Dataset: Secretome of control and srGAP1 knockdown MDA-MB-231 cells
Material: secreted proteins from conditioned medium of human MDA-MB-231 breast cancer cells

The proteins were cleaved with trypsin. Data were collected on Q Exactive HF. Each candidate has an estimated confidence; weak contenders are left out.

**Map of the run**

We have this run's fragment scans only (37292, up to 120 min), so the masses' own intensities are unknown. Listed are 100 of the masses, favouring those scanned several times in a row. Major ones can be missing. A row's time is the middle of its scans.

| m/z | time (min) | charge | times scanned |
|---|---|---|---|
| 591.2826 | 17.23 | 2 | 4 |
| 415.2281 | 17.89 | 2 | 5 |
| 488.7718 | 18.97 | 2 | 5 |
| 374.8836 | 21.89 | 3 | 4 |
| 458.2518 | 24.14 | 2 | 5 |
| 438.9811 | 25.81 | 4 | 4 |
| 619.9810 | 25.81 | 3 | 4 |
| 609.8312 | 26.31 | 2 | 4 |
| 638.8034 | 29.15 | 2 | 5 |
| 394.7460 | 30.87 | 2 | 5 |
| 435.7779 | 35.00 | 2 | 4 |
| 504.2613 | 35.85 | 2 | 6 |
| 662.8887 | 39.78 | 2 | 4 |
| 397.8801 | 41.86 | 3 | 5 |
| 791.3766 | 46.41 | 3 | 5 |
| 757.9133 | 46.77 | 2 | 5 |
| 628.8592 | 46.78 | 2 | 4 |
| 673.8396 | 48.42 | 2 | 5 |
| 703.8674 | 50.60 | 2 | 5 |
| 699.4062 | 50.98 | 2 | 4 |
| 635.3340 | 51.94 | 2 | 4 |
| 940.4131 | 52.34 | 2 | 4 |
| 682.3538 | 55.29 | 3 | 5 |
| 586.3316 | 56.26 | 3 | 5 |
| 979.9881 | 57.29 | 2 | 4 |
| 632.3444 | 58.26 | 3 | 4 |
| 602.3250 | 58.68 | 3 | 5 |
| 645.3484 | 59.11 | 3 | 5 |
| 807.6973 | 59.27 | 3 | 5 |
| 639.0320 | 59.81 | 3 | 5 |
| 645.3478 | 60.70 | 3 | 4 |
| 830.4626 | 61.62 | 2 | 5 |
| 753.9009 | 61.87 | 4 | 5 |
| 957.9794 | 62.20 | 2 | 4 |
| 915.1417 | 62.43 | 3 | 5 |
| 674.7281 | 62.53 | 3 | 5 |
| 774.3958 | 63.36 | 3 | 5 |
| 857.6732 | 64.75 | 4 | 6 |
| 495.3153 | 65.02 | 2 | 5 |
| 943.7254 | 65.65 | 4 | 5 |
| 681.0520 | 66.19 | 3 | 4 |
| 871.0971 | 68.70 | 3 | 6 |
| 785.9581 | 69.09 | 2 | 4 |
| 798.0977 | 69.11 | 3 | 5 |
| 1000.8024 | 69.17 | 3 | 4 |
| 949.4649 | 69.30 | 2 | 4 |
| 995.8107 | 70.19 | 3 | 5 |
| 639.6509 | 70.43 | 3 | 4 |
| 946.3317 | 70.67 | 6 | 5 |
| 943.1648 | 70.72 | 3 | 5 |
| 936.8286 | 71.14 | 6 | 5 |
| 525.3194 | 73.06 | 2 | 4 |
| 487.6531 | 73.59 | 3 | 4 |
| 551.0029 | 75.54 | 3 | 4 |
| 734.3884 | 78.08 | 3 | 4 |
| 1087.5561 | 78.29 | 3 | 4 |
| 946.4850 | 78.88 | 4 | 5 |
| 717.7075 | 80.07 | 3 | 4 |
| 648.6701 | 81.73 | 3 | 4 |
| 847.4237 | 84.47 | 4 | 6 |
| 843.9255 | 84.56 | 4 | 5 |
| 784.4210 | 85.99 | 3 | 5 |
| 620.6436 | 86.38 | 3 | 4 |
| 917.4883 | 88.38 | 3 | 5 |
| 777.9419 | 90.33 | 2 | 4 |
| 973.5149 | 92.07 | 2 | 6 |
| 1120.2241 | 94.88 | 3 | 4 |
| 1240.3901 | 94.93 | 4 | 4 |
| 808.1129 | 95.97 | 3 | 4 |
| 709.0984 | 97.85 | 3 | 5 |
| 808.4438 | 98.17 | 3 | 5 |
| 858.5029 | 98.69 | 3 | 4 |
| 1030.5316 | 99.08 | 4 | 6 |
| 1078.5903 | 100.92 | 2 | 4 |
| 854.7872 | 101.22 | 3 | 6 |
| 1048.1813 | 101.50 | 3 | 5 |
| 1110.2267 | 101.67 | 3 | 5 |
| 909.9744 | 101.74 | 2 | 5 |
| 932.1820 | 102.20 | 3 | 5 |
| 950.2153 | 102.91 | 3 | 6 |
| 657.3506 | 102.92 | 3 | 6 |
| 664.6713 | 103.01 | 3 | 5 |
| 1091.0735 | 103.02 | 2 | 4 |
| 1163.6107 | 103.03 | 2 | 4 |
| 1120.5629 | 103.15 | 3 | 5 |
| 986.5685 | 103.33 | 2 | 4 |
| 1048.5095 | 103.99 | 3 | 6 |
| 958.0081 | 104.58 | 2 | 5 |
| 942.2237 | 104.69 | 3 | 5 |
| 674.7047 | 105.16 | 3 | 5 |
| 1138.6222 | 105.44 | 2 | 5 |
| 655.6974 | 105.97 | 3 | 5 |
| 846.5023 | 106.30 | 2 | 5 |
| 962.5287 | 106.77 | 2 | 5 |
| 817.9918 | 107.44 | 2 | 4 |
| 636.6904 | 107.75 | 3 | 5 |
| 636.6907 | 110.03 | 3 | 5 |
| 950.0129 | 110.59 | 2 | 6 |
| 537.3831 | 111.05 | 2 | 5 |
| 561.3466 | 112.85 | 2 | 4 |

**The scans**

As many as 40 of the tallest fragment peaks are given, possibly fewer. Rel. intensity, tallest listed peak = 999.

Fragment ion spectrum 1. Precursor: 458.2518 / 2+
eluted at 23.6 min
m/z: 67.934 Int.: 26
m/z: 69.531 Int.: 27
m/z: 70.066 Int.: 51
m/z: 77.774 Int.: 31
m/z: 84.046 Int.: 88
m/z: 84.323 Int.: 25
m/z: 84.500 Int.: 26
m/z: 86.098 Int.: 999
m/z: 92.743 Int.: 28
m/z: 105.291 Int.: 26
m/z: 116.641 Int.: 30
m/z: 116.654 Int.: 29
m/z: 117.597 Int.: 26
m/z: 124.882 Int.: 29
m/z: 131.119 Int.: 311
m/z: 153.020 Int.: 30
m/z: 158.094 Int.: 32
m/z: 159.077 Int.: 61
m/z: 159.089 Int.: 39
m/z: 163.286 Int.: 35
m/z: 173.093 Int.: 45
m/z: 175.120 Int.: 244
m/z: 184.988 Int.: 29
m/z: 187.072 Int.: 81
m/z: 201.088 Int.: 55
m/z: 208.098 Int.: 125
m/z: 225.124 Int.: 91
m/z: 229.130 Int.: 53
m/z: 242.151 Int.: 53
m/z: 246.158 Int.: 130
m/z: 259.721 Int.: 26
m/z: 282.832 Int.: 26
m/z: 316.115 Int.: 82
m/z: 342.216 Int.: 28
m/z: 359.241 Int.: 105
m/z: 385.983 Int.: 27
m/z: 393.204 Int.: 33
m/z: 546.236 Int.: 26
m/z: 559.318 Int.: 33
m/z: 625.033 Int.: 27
Assignment: LQDAEIAR, probability 99%
From: Protein S100-A6 (S100A6, P06703)
Peak annotations:
* 175.120 = y1+
* 246.158 = y2+
* 359.241 = y3+
* 559.318 = y5+
* 242.151 = b2+
* 158.094 = y1-NH3+
* 229.130 = y2-NH3+
* 342.216 = y3-NH3+
* 225.124 = b2-NH3+
* 159.077 = int. DA-CO
* 173.093 = int. AE-CO
* 187.072 = int. DA
* 201.088 = int. AE
* 316.115 = int. DAE
* 84.046 = imm E-H2O
* 86.098 = imm L/I

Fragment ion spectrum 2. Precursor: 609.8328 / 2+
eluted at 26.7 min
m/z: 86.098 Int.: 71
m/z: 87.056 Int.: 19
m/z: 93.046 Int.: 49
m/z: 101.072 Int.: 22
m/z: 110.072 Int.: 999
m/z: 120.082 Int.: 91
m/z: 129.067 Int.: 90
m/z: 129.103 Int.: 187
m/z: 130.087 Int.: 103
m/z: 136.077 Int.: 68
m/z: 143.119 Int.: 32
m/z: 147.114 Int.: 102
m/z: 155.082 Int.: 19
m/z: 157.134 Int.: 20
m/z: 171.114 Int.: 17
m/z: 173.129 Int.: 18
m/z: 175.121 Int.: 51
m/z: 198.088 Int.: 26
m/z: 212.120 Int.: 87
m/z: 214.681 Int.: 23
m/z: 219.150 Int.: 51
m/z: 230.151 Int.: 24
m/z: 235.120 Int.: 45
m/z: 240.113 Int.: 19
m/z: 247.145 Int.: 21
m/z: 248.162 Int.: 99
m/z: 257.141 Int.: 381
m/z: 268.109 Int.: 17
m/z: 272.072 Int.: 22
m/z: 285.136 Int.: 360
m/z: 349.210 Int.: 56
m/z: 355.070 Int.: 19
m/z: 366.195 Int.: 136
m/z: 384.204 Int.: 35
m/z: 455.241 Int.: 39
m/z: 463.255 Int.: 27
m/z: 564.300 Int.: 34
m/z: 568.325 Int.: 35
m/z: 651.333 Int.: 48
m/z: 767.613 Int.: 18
Assignment: HFVALSTNTTK, probability 99%
From: Glucose-6-phosphate isomerase (GPI, P06744)
Peak annotations:
* 147.114 = y1+
* 248.162 = y2+
* 349.210 = y3+
* 463.255 = y4+
* 564.300 = y5+
* 651.333 = y6+
* 285.136 = b2+
* 384.204 = b3+
* 455.241 = b4+
* 568.325 = b5+
* 129.103 = y1-H2O+
* 130.087 = y1-NH3+
* 230.151 = y2-H2O+
* 366.195 = b3-H2O+
* 257.141 = a2+
* 143.119 = int. VA-CO
* 171.114 = int. VA
* 219.150 = int. FV-CO
* 247.145 = int. FV
* 86.098 = imm L/I
* 87.056 = imm N
* 110.072 = imm H
* 120.082 = imm F

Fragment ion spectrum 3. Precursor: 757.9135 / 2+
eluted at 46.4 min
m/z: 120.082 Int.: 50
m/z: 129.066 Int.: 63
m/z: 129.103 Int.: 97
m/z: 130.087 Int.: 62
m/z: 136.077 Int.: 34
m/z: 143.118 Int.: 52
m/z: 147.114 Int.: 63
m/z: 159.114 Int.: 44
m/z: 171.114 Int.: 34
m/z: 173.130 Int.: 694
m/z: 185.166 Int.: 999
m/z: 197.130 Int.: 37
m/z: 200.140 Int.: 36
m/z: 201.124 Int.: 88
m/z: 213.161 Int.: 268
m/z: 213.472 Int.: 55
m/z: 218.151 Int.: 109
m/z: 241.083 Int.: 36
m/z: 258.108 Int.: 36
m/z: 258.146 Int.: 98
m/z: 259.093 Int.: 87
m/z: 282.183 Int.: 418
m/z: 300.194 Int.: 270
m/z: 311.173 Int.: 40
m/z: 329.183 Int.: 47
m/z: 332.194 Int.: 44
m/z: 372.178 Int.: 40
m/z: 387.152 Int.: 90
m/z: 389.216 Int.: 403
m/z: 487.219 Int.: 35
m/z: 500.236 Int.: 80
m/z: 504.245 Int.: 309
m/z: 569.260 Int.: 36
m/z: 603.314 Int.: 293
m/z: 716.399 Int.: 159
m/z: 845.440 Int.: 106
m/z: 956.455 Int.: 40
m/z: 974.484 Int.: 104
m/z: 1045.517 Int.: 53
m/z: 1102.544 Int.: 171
Assignment: LVSIGAEEIVDGNAK, probability 99%
From: Alpha-actinin-4 (ACTN4, O43707)
Peak annotations:
* 147.114 = y1+
* 218.151 = y2+
* 332.194 = y3+
* 389.216 = y4+
* 504.245 = y5+
* 603.314 = y6+
* 716.399 = y7+
* 845.440 = y8+
* 974.484 = y9+
* 1045.517 = y10+
* 1102.544 = y11+
* 213.161 = b2+
* 300.194 = b3+
* 129.103 = y1-H2O+
* 130.087 = y1-NH3+
* 200.140 = y2-H2O+
* 201.124 = y2-NH3+
* 487.219 = y5-NH3+
* 282.183 = b3-H2O+
* 185.166 = a2+
* 129.066 = int. GA
* 143.118 = int. IG-CO
* 171.114 = int. IG
* 241.083 = int. EE-H2O
* 258.108 = int. GAE
* 258.146 = int. SIG
* 259.093 = int. EE
* 329.183 = int. SIGA
* 372.178 = int. EEI
* 387.152 = int. GAEE

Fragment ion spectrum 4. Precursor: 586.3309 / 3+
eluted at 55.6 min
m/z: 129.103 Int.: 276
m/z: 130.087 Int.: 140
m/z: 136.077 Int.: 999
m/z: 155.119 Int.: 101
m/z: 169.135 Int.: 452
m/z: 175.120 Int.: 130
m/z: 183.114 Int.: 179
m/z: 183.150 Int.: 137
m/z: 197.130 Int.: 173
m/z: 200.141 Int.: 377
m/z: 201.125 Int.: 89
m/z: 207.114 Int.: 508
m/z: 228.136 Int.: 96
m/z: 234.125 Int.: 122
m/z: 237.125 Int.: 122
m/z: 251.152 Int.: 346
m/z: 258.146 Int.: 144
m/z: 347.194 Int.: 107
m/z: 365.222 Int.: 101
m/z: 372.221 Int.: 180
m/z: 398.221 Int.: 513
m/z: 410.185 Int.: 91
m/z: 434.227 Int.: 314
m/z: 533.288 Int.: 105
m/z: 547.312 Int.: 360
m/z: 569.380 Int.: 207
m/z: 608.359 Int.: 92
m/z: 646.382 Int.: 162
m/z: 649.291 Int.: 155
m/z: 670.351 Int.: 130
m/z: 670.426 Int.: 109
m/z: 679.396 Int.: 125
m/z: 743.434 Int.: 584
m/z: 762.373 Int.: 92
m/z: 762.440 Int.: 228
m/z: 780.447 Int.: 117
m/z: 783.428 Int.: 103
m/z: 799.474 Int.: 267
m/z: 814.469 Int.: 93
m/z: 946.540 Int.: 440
Assignment: IHFPLATYAPVISAEK, probability 99%
From: Tubulin alpha-1B chain (TUBA1B, P68363) (or a close relative)
Peak annotations:
* 347.194 = y3+
* 434.227 = y4+
* 547.312 = y5+
* 646.382 = y6+
* 743.434 = y7+
* 372.221 = y7++
* 814.469 = y8+
* 251.152 = b2+
* 398.221 = b3+
* 608.359 = b5+
* 679.396 = b6+
* 780.447 = b7+
* 129.103 = y1-H2O+
* 130.087 = y1-NH3+
* 258.146 = y2-H2O+
* 762.440 = b7-H2O+
* 169.135 = int. PV-CO
* 183.114 = int. IS-H2O
* 197.130 = int. PV
* 201.125 = int. IS
* 136.077 = imm Y

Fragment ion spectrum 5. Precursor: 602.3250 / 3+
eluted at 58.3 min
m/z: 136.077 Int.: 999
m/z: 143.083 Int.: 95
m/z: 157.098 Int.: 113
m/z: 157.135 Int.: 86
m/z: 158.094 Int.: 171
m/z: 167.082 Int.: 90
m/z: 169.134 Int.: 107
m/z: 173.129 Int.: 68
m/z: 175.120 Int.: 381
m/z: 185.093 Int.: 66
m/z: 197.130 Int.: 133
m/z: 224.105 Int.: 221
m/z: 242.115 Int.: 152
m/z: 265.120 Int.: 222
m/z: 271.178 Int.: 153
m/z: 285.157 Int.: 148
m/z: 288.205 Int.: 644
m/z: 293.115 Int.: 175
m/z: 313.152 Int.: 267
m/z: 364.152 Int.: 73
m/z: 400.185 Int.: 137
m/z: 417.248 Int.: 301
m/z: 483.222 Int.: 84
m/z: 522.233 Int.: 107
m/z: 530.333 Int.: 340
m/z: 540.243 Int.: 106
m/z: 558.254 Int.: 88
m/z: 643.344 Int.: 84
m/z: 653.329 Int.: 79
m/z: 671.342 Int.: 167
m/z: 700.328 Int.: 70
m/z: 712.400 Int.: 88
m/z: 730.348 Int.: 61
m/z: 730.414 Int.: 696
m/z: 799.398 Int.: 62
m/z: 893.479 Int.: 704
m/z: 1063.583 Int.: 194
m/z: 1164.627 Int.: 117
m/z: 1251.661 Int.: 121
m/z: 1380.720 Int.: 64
Assignment: AAVPSGASTGIYEALELR, probability 99%
From: Alpha-enolase (ENO1, P06733) (or a close relative)
Peak annotations:
* 175.120 = y1+
* 288.205 = y2+
* 417.248 = y3+
* 530.333 = y4+
* 730.414 = y6+
* 893.479 = y7+
* 1063.583 = y9+
* 1164.627 = y10+
* 1251.661 = y11+
* 143.083 = b2+
* 799.398 = b10+
* 158.094 = y1-NH3+
* 271.178 = y2-NH3+
* 712.400 = y6-H2O+
* 157.098 = int. PS-CO
* 167.082 = int. PS-H2O
* 169.134 = int. VP-CO
* 185.093 = int. PS
* 197.130 = int. VP
* 224.105 = int. PSG-H2O
* 242.115 = int. PSG
* 265.120 = int. YE-CO
* 293.115 = int. YE
* 313.152 = int. PSGA
* 364.152 = int. YEA
* 400.185 = int. PSGAS
* 136.077 = imm Y

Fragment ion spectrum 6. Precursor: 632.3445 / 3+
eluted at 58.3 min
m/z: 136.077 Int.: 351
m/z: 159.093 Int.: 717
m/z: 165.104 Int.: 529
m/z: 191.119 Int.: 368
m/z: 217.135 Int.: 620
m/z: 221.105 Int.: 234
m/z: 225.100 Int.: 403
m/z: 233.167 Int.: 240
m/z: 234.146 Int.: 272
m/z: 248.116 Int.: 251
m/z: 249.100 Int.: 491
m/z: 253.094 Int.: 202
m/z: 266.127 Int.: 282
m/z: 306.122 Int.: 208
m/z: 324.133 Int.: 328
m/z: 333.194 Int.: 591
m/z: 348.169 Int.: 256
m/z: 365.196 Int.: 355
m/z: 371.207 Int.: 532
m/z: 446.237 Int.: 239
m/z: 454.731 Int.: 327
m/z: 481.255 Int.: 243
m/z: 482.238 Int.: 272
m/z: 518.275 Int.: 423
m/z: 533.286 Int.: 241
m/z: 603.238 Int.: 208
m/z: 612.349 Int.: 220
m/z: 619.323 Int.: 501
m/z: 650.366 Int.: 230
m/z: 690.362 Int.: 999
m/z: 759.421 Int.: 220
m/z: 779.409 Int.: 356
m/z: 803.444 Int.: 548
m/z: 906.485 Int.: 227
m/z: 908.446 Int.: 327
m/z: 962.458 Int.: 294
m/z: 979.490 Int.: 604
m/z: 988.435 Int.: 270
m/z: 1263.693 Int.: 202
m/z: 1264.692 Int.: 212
Assignment: QHVVSVEEALLATGQWK, probability 99%
From: Thrombospondin-1 (THBS1, P07996)
Peak annotations:
* 333.194 = y2+
* 518.275 = y4+
* 619.323 = y5+
* 690.362 = y6+
* 803.444 = y7+
* 266.127 = b2+
* 365.196 = b3+
* 650.366 = b6+
* 779.409 = b7+
* 908.446 = b8+
* 454.731 = b8++
* 979.490 = b9+
* 248.116 = b2-H2O+
* 249.100 = b2-NH3+
* 348.169 = b3-NH3+
* 533.286 = b5-H2O+
* 962.458 = b9-NH3+
* 159.093 = imm W

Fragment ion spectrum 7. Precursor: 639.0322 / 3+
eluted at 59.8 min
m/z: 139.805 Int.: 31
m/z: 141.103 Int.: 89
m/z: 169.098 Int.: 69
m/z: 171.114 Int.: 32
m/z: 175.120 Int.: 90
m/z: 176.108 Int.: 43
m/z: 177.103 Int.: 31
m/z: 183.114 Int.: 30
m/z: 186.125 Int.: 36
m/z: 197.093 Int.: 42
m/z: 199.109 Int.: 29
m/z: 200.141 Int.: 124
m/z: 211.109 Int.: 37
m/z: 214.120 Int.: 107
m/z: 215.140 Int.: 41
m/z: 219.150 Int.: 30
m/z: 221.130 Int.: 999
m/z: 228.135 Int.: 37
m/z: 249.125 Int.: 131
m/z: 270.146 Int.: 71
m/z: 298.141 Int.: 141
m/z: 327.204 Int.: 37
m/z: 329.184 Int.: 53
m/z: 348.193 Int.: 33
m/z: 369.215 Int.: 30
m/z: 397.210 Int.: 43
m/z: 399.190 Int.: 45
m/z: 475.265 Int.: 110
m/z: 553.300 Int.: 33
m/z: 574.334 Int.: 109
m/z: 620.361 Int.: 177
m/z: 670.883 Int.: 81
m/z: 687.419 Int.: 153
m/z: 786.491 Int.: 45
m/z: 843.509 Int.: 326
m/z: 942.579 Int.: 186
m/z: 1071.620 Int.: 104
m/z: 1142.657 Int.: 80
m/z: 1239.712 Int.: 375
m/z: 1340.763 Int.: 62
Assignment: TFVNITPAEVGVLVGKDR, probability 99%
From: Profilin-1 (PFN1, P07737)
Peak annotations:
* 175.120 = y1+
* 475.265 = y4+
* 574.334 = y5+
* 687.419 = y6+
* 786.491 = y7+
* 843.509 = y8+
* 942.579 = y9+
* 1071.620 = y10+
* 1142.657 = y11+
* 1239.712 = y12+
* 620.361 = y12++
* 1340.763 = y13+
* 670.883 = y13++
* 249.125 = b2+
* 348.193 = b3+
* 221.130 = a2+
* 141.103 = int. PA-CO
* 169.098 = int. PA
* 171.114 = int. TP-CO
* 186.125 = int. GK
* 199.109 = int. TP
* 200.141 = int. NI-CO
* 214.120 = int. VN
* 215.140 = int. IT
* 228.135 = int. NI
* 270.146 = int. TPA
* 298.141 = int. PAE
* 327.204 = int. VNI
* 329.184 = int. NIT
* 397.210 = int. PAEV
* 399.190 = int. TPAE
* 553.300 = int. PAEVGV

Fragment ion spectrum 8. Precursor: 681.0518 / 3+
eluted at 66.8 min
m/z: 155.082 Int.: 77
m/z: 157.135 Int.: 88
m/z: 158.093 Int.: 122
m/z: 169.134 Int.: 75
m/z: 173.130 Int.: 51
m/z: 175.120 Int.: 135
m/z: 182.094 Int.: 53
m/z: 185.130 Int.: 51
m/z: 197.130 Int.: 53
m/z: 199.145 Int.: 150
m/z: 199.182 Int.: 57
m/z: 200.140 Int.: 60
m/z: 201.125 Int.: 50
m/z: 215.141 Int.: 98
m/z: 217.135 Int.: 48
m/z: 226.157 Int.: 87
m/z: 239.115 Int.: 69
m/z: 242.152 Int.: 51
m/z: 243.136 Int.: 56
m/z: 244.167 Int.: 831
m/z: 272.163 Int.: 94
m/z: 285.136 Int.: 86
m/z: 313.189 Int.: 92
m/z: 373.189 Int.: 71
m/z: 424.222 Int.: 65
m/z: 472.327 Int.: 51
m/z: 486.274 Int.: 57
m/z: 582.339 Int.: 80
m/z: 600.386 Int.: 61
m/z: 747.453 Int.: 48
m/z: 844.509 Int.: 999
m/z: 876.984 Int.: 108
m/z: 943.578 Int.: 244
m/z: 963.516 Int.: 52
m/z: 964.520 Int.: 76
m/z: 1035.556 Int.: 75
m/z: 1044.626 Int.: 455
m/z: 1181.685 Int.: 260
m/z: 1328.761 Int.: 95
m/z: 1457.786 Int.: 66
Assignment: (+57.02)-TLQALEFHTVPFQLLAR, probability 40%; or TLQALE(+57.02)FHTVPFQLLAR, probability 15%; or something else, probability 45%
From: Galectin-3-binding protein (LGALS3BP, Q08380), if the peptide is right
Peak annotations, assuming the first:
* 175.120 = y1+
* 472.327 = y4+
* 600.386 = y5+
* 747.453 = y6+
* 844.509 = y7+
* 943.578 = y8+
* 1044.626 = y9+
* 1181.685 = y10+
* 1328.761 = y11+
* 1457.786 = y12+
* 272.163 = b2+
* 158.093 = y1-NH3+
* 582.339 = y10-H2O++
* 876.984 = y15-NH3++
* 244.167 = a2+
* 157.135 = int. AL-CO
* 169.134 = int. VP-CO
* 173.130 = int. TV-CO
* 185.130 = int. AL
* 197.130 = int. VP
* 201.125 = int. TV
* 215.141 = int. LE-CO
* 239.115 = int. HT
* 242.152 = int. LQ
* 243.136 = int. LE
* 285.136 = int. FH
* 313.189 = int. LQA
* 373.189 = int. PFQ
* 486.274 = int. PFQL

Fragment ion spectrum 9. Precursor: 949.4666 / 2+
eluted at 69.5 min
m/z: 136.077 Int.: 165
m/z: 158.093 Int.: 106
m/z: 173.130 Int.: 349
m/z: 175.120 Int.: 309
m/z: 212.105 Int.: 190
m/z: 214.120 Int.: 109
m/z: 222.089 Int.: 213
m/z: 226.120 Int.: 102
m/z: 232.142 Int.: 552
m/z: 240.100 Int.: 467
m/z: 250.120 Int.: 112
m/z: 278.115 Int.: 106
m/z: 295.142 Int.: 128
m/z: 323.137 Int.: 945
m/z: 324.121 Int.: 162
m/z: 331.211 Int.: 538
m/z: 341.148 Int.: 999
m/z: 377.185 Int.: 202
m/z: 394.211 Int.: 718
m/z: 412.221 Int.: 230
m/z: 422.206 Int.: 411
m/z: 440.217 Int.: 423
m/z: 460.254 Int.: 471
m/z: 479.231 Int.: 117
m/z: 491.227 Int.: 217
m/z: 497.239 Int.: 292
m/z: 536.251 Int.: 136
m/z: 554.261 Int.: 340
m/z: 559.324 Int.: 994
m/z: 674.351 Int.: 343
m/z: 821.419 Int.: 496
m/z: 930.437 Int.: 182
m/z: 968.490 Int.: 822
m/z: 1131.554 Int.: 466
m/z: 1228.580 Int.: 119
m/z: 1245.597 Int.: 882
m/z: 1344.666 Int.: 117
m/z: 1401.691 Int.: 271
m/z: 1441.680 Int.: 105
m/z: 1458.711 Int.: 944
Assignment: (-17.03)-QQTVGGVNYFFDVEVGR, probability 99%
From: Cystatin-SN (CST1, P01037)
Peak annotations:
* 175.120 = y1+
* 232.142 = y2+
* 331.211 = y3+
* 460.254 = y4+
* 559.324 = y5+
* 674.351 = y6+
* 821.419 = y7+
* 968.490 = y8+
* 1131.554 = y9+
* 1245.597 = y10+
* 1344.666 = y11+
* 1401.691 = y12+
* 1458.711 = y13+
* 240.100 = b2+
* 341.148 = b3+
* 440.217 = b4+
* 497.239 = b5+
* 554.261 = b6+
* 930.437 = b9+
* 158.093 = y1-NH3+
* 1228.580 = y10-NH3+
* 1441.680 = y13-NH3+
* 222.089 = b2-H2O+
* 323.137 = b3-H2O+
* 324.121 = b3-NH3+
* 422.206 = b4-H2O+
* 479.231 = b5-H2O+
* 536.251 = b6-H2O+
* 212.105 = a2+
* 412.221 = a4+
* 214.120 = int. VN
* 250.120 = int. NY-CO
* 278.115 = int. NY
* 377.185 = int. VNY
* 136.077 = imm Y

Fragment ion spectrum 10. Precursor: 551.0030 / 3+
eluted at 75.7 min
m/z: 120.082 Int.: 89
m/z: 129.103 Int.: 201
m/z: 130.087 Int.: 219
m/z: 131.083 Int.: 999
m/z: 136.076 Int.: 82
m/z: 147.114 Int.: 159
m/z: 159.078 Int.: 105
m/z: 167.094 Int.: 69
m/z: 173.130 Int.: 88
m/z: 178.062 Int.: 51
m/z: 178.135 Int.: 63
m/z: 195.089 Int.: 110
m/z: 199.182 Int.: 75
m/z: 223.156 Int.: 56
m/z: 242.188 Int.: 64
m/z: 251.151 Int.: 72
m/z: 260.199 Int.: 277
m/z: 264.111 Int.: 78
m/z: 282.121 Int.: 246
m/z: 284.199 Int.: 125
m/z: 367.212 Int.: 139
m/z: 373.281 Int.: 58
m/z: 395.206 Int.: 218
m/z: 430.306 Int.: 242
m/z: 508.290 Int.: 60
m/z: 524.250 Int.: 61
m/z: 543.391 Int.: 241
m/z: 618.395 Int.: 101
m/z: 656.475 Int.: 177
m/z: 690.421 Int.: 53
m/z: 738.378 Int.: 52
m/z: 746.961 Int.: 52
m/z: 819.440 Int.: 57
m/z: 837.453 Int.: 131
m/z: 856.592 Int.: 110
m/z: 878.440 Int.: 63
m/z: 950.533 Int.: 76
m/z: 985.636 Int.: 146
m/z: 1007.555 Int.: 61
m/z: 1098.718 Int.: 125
Assignment: SALSGHLETVILGLLK, probability 99%
From: Annexin A2 (ANXA2, P07355) (or a close relative)
Peak annotations:
* 147.114 = y1+
* 260.199 = y2+
* 373.281 = y3+
* 430.306 = y4+
* 543.391 = y5+
* 656.475 = y6+
* 856.592 = y8+
* 985.636 = y9+
* 1098.718 = y10+
* 618.395 = y11++
* 690.421 = y13++
* 746.961 = y14++
* 159.078 = b2+
* 129.103 = y1-H2O+
* 130.087 = y1-NH3+
* 242.188 = y2-H2O+
* 878.440 = b9-H2O+
* 131.083 = a2+
* 167.094 = int. GH-CO
* 195.089 = int. GH
* 223.156 = int. HL-CO
* 251.151 = int. HL
* 264.111 = int. SGH-H2O
* 282.121 = int. SGH
* 284.199 = int. ILG
* 395.206 = int. LSGH

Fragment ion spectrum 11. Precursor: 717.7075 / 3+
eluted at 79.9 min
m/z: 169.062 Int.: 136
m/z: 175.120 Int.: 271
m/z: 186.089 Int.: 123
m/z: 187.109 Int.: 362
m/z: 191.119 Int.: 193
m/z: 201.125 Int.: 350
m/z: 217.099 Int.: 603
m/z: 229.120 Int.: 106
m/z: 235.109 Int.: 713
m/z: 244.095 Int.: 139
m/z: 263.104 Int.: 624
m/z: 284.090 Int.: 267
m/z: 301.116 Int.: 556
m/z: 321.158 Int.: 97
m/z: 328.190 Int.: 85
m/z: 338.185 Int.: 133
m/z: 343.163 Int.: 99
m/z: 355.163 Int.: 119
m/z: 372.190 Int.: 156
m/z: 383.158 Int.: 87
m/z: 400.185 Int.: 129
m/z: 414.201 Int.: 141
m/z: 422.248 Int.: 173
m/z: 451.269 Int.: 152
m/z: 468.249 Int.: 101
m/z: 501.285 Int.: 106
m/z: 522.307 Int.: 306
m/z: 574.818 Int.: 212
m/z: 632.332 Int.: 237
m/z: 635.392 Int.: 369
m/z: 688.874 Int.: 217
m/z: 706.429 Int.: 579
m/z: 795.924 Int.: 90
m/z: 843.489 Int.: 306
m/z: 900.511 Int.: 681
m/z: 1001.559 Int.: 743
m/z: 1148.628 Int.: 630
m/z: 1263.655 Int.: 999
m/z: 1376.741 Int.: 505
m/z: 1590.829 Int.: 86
Assignment: FDLGQDVIDFTGHALALYR, probability 99%
From: Rab GDP dissociation inhibitor beta (GDI2, P50395) (or a close relative)
Peak annotations:
* 175.120 = y1+
* 338.185 = y2+
* 451.269 = y3+
* 522.307 = y4+
* 635.392 = y5+
* 706.429 = y6+
* 843.489 = y7+
* 422.248 = y7++
* 900.511 = y8+
* 1001.559 = y9+
* 501.285 = y9++
* 1148.628 = y10+
* 574.818 = y10++
* 1263.655 = y11+
* 632.332 = y11++
* 1376.741 = y12+
* 688.874 = y12++
* 1590.829 = y14+
* 795.924 = y14++
* 263.104 = b2+
* 321.158 = y2-NH3+
* 235.109 = a2+
* 186.089 = int. GQ
* 201.125 = int. DL-CO
* 229.120 = int. DL
* 244.095 = int. QD
* 301.116 = int. GQD
* 328.190 = int. DVI
* 343.163 = int. QDV
* 400.185 = int. GQDV
* 414.201 = int. DLGQ

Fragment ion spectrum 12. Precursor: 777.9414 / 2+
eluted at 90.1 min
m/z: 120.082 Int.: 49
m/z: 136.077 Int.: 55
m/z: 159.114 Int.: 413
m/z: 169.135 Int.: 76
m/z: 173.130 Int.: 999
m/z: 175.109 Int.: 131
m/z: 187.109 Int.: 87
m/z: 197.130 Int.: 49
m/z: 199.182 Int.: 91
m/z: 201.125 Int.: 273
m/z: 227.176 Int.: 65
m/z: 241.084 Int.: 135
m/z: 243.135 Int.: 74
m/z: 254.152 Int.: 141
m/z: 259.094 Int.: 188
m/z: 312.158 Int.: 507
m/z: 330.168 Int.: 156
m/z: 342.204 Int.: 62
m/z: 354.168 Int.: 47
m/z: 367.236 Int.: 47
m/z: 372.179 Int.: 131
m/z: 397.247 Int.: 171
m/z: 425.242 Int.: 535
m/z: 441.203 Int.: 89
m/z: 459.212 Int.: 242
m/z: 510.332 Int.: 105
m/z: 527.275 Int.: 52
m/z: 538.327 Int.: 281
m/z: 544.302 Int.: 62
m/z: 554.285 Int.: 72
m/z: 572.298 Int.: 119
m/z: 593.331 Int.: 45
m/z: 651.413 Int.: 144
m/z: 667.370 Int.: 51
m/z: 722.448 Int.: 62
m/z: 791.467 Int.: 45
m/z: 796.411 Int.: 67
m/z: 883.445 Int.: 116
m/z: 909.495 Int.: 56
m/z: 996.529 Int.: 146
Assignment: SLEELPVDIILASVG, probability 99%
From: Coatomer subunit gamma-1 (COPG1, Q9Y678)
Peak annotations:
* 175.109 = y2+
* 201.125 = b2+
* 330.168 = b3+
* 459.212 = b4+
* 572.298 = b5+
* 883.445 = b8+
* 996.529 = b9+
* 312.158 = b3-H2O+
* 441.203 = b4-H2O+
* 554.285 = b5-H2O+
* 173.130 = a2+
* 544.302 = a5+
* 159.114 = int. SV-CO
* 169.135 = int. PV-CO
* 187.109 = int. SV
* 197.130 = int. PV
* 199.182 = int. II-CO
* 227.176 = int. II
* 241.084 = int. EE-H2O
* 243.135 = int. LE
* 259.094 = int. EE
* 342.204 = int. DII
* 354.168 = int. LEE-H2O
* 372.179 = int. LEE
* 425.242 = int. LPVD
* 538.327 = int. PVDII
* 651.413 = int. PVDIIL

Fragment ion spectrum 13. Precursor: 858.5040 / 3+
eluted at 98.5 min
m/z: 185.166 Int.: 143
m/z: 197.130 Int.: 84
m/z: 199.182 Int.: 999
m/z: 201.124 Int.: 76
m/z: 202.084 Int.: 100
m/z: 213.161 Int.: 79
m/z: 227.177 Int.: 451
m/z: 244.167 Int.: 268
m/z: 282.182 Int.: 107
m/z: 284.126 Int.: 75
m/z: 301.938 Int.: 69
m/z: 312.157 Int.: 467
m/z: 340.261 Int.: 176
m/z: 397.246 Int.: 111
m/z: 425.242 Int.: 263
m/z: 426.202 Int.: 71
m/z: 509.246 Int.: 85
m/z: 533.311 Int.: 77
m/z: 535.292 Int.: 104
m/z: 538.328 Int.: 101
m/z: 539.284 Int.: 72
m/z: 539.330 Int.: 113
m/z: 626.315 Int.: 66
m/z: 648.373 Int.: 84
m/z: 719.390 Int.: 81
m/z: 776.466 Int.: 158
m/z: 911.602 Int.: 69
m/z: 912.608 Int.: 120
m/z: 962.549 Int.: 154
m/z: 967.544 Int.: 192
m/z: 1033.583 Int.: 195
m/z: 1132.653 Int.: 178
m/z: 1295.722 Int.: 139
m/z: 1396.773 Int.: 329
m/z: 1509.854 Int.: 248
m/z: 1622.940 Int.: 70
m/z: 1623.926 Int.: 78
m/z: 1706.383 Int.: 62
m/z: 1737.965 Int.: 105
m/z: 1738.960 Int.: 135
Assignment: LLIVSNPVDILTYVAWKISGFPK, probability 99%
From: L-lactate dehydrogenase A chain (LDHA, P00338)
Peak annotations:
* 244.167 = y2+
* 535.292 = y5+
* 648.373 = y6+
* 776.466 = y7+
* 962.549 = y8+
* 1033.583 = y9+
* 1132.653 = y10+
* 1295.722 = y11+
* 1396.773 = y12+
* 1509.854 = y13+
* 1622.940 = y14+
* 1737.965 = y15+
* 967.544 = y17++
* 227.177 = b2+
* 340.261 = b3+
* 199.182 = a2+
* 185.166 = int. IV-CO
* 197.130 = int. PV
* 201.124 = int. IS
* 202.084 = int. SN
* 213.161 = int. IV
* 312.157 = int. PVD
* 425.242 = int. PVDI
* 426.202 = int. NPVD
* 538.328 = int. PVDIL
* 1738.960 = y15+ isotope

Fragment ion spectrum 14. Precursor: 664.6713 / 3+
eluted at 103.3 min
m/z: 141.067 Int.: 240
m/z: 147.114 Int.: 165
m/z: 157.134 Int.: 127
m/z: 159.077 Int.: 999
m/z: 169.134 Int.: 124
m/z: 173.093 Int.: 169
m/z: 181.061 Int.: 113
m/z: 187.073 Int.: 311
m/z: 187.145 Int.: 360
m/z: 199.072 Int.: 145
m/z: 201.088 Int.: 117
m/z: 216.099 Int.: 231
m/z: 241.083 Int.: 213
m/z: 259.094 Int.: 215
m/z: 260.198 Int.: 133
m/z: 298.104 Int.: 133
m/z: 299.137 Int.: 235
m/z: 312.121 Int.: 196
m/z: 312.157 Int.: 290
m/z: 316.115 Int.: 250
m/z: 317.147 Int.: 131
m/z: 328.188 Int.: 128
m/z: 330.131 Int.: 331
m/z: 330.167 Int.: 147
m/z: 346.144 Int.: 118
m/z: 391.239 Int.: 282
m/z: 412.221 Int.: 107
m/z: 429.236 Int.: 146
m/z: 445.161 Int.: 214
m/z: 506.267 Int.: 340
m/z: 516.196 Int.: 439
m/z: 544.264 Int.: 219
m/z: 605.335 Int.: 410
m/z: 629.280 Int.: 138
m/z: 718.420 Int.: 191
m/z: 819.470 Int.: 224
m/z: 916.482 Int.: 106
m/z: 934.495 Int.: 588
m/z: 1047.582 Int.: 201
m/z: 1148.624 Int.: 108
Assignment: DAEEAISQTIDTIVDMIK, probability 99%
From: Collagen alpha-1(VI) chain (COL6A1, P12109)
Peak annotations:
* 147.114 = y1+
* 260.198 = y2+
* 391.239 = y3+
* 506.267 = y4+
* 605.335 = y5+
* 718.420 = y6+
* 819.470 = y7+
* 934.495 = y8+
* 1047.582 = y9+
* 1148.624 = y10+
* 187.073 = b2+
* 316.115 = b3+
* 445.161 = b4+
* 516.196 = b5+
* 629.280 = b6+
* 916.482 = y8-H2O+
* 298.104 = b3-H2O+
* 159.077 = a2+
* 173.093 = int. AE-CO
* 201.088 = int. AE
* 216.099 = int. SQ
* 241.083 = int. EE-H2O
* 259.094 = int. EE
* 299.137 = int. SQT-H2O
* 312.121 = int. AEE-H2O
* 312.157 = int. TID-H2O
* 317.147 = int. SQT
* 328.188 = int. IVD
* 330.131 = int. AEE
* 330.167 = int. TID
* 346.144 = int. VDM
* 429.236 = int. DTIV

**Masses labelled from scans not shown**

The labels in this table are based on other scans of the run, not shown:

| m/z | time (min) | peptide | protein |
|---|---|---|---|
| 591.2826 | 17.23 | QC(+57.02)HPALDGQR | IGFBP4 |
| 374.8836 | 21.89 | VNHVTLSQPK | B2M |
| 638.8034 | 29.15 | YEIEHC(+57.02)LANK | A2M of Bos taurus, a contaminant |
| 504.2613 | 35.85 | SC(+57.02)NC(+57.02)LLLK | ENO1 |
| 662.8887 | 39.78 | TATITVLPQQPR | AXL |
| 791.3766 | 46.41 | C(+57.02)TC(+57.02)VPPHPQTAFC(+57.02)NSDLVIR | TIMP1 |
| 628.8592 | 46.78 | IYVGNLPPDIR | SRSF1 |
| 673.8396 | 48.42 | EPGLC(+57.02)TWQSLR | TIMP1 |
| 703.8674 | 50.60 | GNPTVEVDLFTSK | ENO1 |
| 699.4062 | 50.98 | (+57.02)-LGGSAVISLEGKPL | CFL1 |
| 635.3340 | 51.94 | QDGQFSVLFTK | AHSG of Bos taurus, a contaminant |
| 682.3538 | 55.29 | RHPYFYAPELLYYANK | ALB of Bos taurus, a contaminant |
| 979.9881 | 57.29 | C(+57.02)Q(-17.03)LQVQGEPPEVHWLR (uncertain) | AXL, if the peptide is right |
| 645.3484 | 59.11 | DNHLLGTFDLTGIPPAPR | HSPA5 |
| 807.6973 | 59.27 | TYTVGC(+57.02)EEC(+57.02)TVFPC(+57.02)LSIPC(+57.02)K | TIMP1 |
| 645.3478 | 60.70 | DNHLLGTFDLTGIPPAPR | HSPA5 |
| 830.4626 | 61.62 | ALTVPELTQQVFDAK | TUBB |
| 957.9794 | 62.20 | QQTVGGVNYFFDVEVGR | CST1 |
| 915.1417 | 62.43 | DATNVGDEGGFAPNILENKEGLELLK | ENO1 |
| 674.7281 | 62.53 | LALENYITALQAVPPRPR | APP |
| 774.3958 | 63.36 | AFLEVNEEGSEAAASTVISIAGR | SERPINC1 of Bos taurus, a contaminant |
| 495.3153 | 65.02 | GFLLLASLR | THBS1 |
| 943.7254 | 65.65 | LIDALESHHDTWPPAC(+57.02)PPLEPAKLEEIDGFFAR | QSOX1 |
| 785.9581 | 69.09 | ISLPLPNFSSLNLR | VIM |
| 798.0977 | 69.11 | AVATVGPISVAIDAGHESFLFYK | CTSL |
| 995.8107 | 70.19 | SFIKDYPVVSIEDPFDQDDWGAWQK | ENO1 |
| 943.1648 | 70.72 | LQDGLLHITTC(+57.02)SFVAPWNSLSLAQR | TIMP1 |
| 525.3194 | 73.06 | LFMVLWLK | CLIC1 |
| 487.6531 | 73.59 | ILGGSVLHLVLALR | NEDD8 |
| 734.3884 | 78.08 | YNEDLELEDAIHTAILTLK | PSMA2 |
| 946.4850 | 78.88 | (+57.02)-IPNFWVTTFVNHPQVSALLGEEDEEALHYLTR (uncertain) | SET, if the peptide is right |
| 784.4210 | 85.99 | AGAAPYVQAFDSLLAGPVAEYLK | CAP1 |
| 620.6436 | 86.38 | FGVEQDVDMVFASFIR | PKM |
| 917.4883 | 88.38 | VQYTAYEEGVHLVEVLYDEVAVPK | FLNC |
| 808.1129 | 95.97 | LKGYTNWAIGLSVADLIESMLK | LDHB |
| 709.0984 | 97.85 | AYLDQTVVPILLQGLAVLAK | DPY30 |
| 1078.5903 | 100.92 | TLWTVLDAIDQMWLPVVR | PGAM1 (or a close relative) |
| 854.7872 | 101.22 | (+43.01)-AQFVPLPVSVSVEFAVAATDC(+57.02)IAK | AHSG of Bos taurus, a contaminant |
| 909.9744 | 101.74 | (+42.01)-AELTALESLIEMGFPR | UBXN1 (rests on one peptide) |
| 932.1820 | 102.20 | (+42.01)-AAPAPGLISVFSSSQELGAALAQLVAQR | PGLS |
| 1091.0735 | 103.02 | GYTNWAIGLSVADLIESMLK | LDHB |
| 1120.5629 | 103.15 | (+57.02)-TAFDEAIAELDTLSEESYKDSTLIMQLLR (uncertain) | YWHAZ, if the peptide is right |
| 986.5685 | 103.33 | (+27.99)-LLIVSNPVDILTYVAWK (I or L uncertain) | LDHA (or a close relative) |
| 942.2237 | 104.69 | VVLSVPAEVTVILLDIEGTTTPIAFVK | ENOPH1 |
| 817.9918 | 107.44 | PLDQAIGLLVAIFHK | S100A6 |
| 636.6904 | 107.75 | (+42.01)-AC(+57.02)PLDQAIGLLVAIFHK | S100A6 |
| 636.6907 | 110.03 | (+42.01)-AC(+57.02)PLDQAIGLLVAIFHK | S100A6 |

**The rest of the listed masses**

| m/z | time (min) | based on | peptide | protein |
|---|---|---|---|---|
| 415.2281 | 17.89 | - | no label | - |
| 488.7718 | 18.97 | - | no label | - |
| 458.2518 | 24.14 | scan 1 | LQDAEIAR | S100A6 |
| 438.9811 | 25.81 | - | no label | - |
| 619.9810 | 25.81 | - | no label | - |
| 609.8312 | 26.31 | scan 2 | HFVALSTNTTK | GPI |
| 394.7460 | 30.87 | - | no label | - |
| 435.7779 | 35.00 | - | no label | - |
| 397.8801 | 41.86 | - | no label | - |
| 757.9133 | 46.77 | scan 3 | LVSIGAEEIVDGNAK | ACTN4 |
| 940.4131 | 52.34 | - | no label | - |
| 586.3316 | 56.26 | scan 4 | IHFPLATYAPVISAEK | TUBA1B (or a close relative) |
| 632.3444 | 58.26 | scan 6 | QHVVSVEEALLATGQWK | THBS1 |
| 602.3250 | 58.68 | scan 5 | AAVPSGASTGIYEALELR | ENO1 (or a close relative) |
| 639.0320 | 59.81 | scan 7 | TFVNITPAEVGVLVGKDR | PFN1 |
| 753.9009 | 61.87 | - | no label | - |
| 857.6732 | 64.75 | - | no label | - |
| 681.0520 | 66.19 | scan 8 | (+57.02)-TLQALEFHTVPFQLLAR (only a guess) | LGALS3BP, if the peptide is right |
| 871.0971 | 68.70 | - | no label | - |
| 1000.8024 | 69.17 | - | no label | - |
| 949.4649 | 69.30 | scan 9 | (-17.03)-QQTVGGVNYFFDVEVGR | CST1 |
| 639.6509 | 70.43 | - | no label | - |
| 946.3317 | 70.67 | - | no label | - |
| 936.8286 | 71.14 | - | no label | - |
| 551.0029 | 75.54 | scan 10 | SALSGHLETVILGLLK | ANXA2 (or a close relative) |
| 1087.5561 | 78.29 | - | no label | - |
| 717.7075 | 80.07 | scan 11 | FDLGQDVIDFTGHALALYR | GDI2 (or a close relative) |
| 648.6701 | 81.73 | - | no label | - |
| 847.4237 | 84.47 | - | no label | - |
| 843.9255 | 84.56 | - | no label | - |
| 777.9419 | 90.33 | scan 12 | SLEELPVDIILASVG | COPG1 |
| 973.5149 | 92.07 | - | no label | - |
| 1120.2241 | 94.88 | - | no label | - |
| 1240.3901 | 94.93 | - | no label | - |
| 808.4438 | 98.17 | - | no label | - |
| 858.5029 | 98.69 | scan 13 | LLIVSNPVDILTYVAWKISGFPK | LDHA |
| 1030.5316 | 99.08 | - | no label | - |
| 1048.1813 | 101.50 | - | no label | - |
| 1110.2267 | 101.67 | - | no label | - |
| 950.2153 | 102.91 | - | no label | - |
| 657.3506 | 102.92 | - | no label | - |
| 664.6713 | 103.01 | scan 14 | DAEEAISQTIDTIVDMIK | COL6A1 |
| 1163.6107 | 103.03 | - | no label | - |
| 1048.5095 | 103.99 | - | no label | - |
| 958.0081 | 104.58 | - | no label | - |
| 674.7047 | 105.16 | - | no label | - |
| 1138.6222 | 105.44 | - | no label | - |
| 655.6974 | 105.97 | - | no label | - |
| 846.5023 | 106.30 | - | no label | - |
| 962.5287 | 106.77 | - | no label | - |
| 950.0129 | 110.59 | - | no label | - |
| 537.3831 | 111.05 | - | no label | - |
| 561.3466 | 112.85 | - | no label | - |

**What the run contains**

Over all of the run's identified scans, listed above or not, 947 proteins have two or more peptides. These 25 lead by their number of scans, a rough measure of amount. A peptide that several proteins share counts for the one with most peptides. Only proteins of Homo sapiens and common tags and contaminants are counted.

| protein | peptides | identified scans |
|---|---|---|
| Alpha-enolase (ENO1, P06733) | 35 | 247 |
| Alpha-actinin-4 (ACTN4, O43707) | 61 | 170 |
| Vimentin (VIM, P08670) | 53 | 161 |
| Sulfhydryl oxidase 1 (QSOX1, O00391) | 36 | 149 |
| Cystatin-C (CST3, P01034) | 11 | 146 |
| Filamin-A (FLNA, P21333) | 81 | 139 |
| L-lactate dehydrogenase A chain (LDHA, P00338) | 34 | 135 |
| Filamin-B (FLNB, O75369) | 80 | 134 |
| Galectin-3-binding protein (LGALS3BP, Q08380) | 26 | 121 |
| Albumin (ALB, P02769, Bos taurus), a common contaminant | 39 | 119 |
| Alpha-2-HS-glycoprotein (AHSG, P12763, Bos taurus), a common contaminant | 14 | 115 |
| Heat shock protein HSP 90-beta (HSP90AB1, P08238) | 42 | 113 |
| Plectin (PLEC, Q15149) | 81 | 106 |
| Endoplasmic reticulum chaperone BiP (HSPA5, P11021) | 34 | 106 |
| Laminin subunit alpha-5 (LAMA5, O15230) | 66 | 104 |
| Cathepsin D (CTSD, P07339) | 22 | 98 |
| Thrombospondin-1 (THBS1, P07996) | 42 | 97 |
| Pyruvate kinase PKM (PKM, P14618) | 35 | 97 |
| Triosephosphate isomerase (TPI1, P60174) | 20 | 97 |
| 14-3-3 protein zeta/delta (YWHAZ, P63104) | 20 | 94 |
| Collagen alpha-1(VI) chain (COL6A1, P12109) | 33 | 90 |
| Prelamin-A/C (LMNA, P02545) | 38 | 88 |
| Protein S100-A6 (S100A6, P06703) | 16 | 86 |
| Agrin (AGRN, O00468) | 49 | 83 |
| Moesin (MSN, P26038) | 32 | 80 |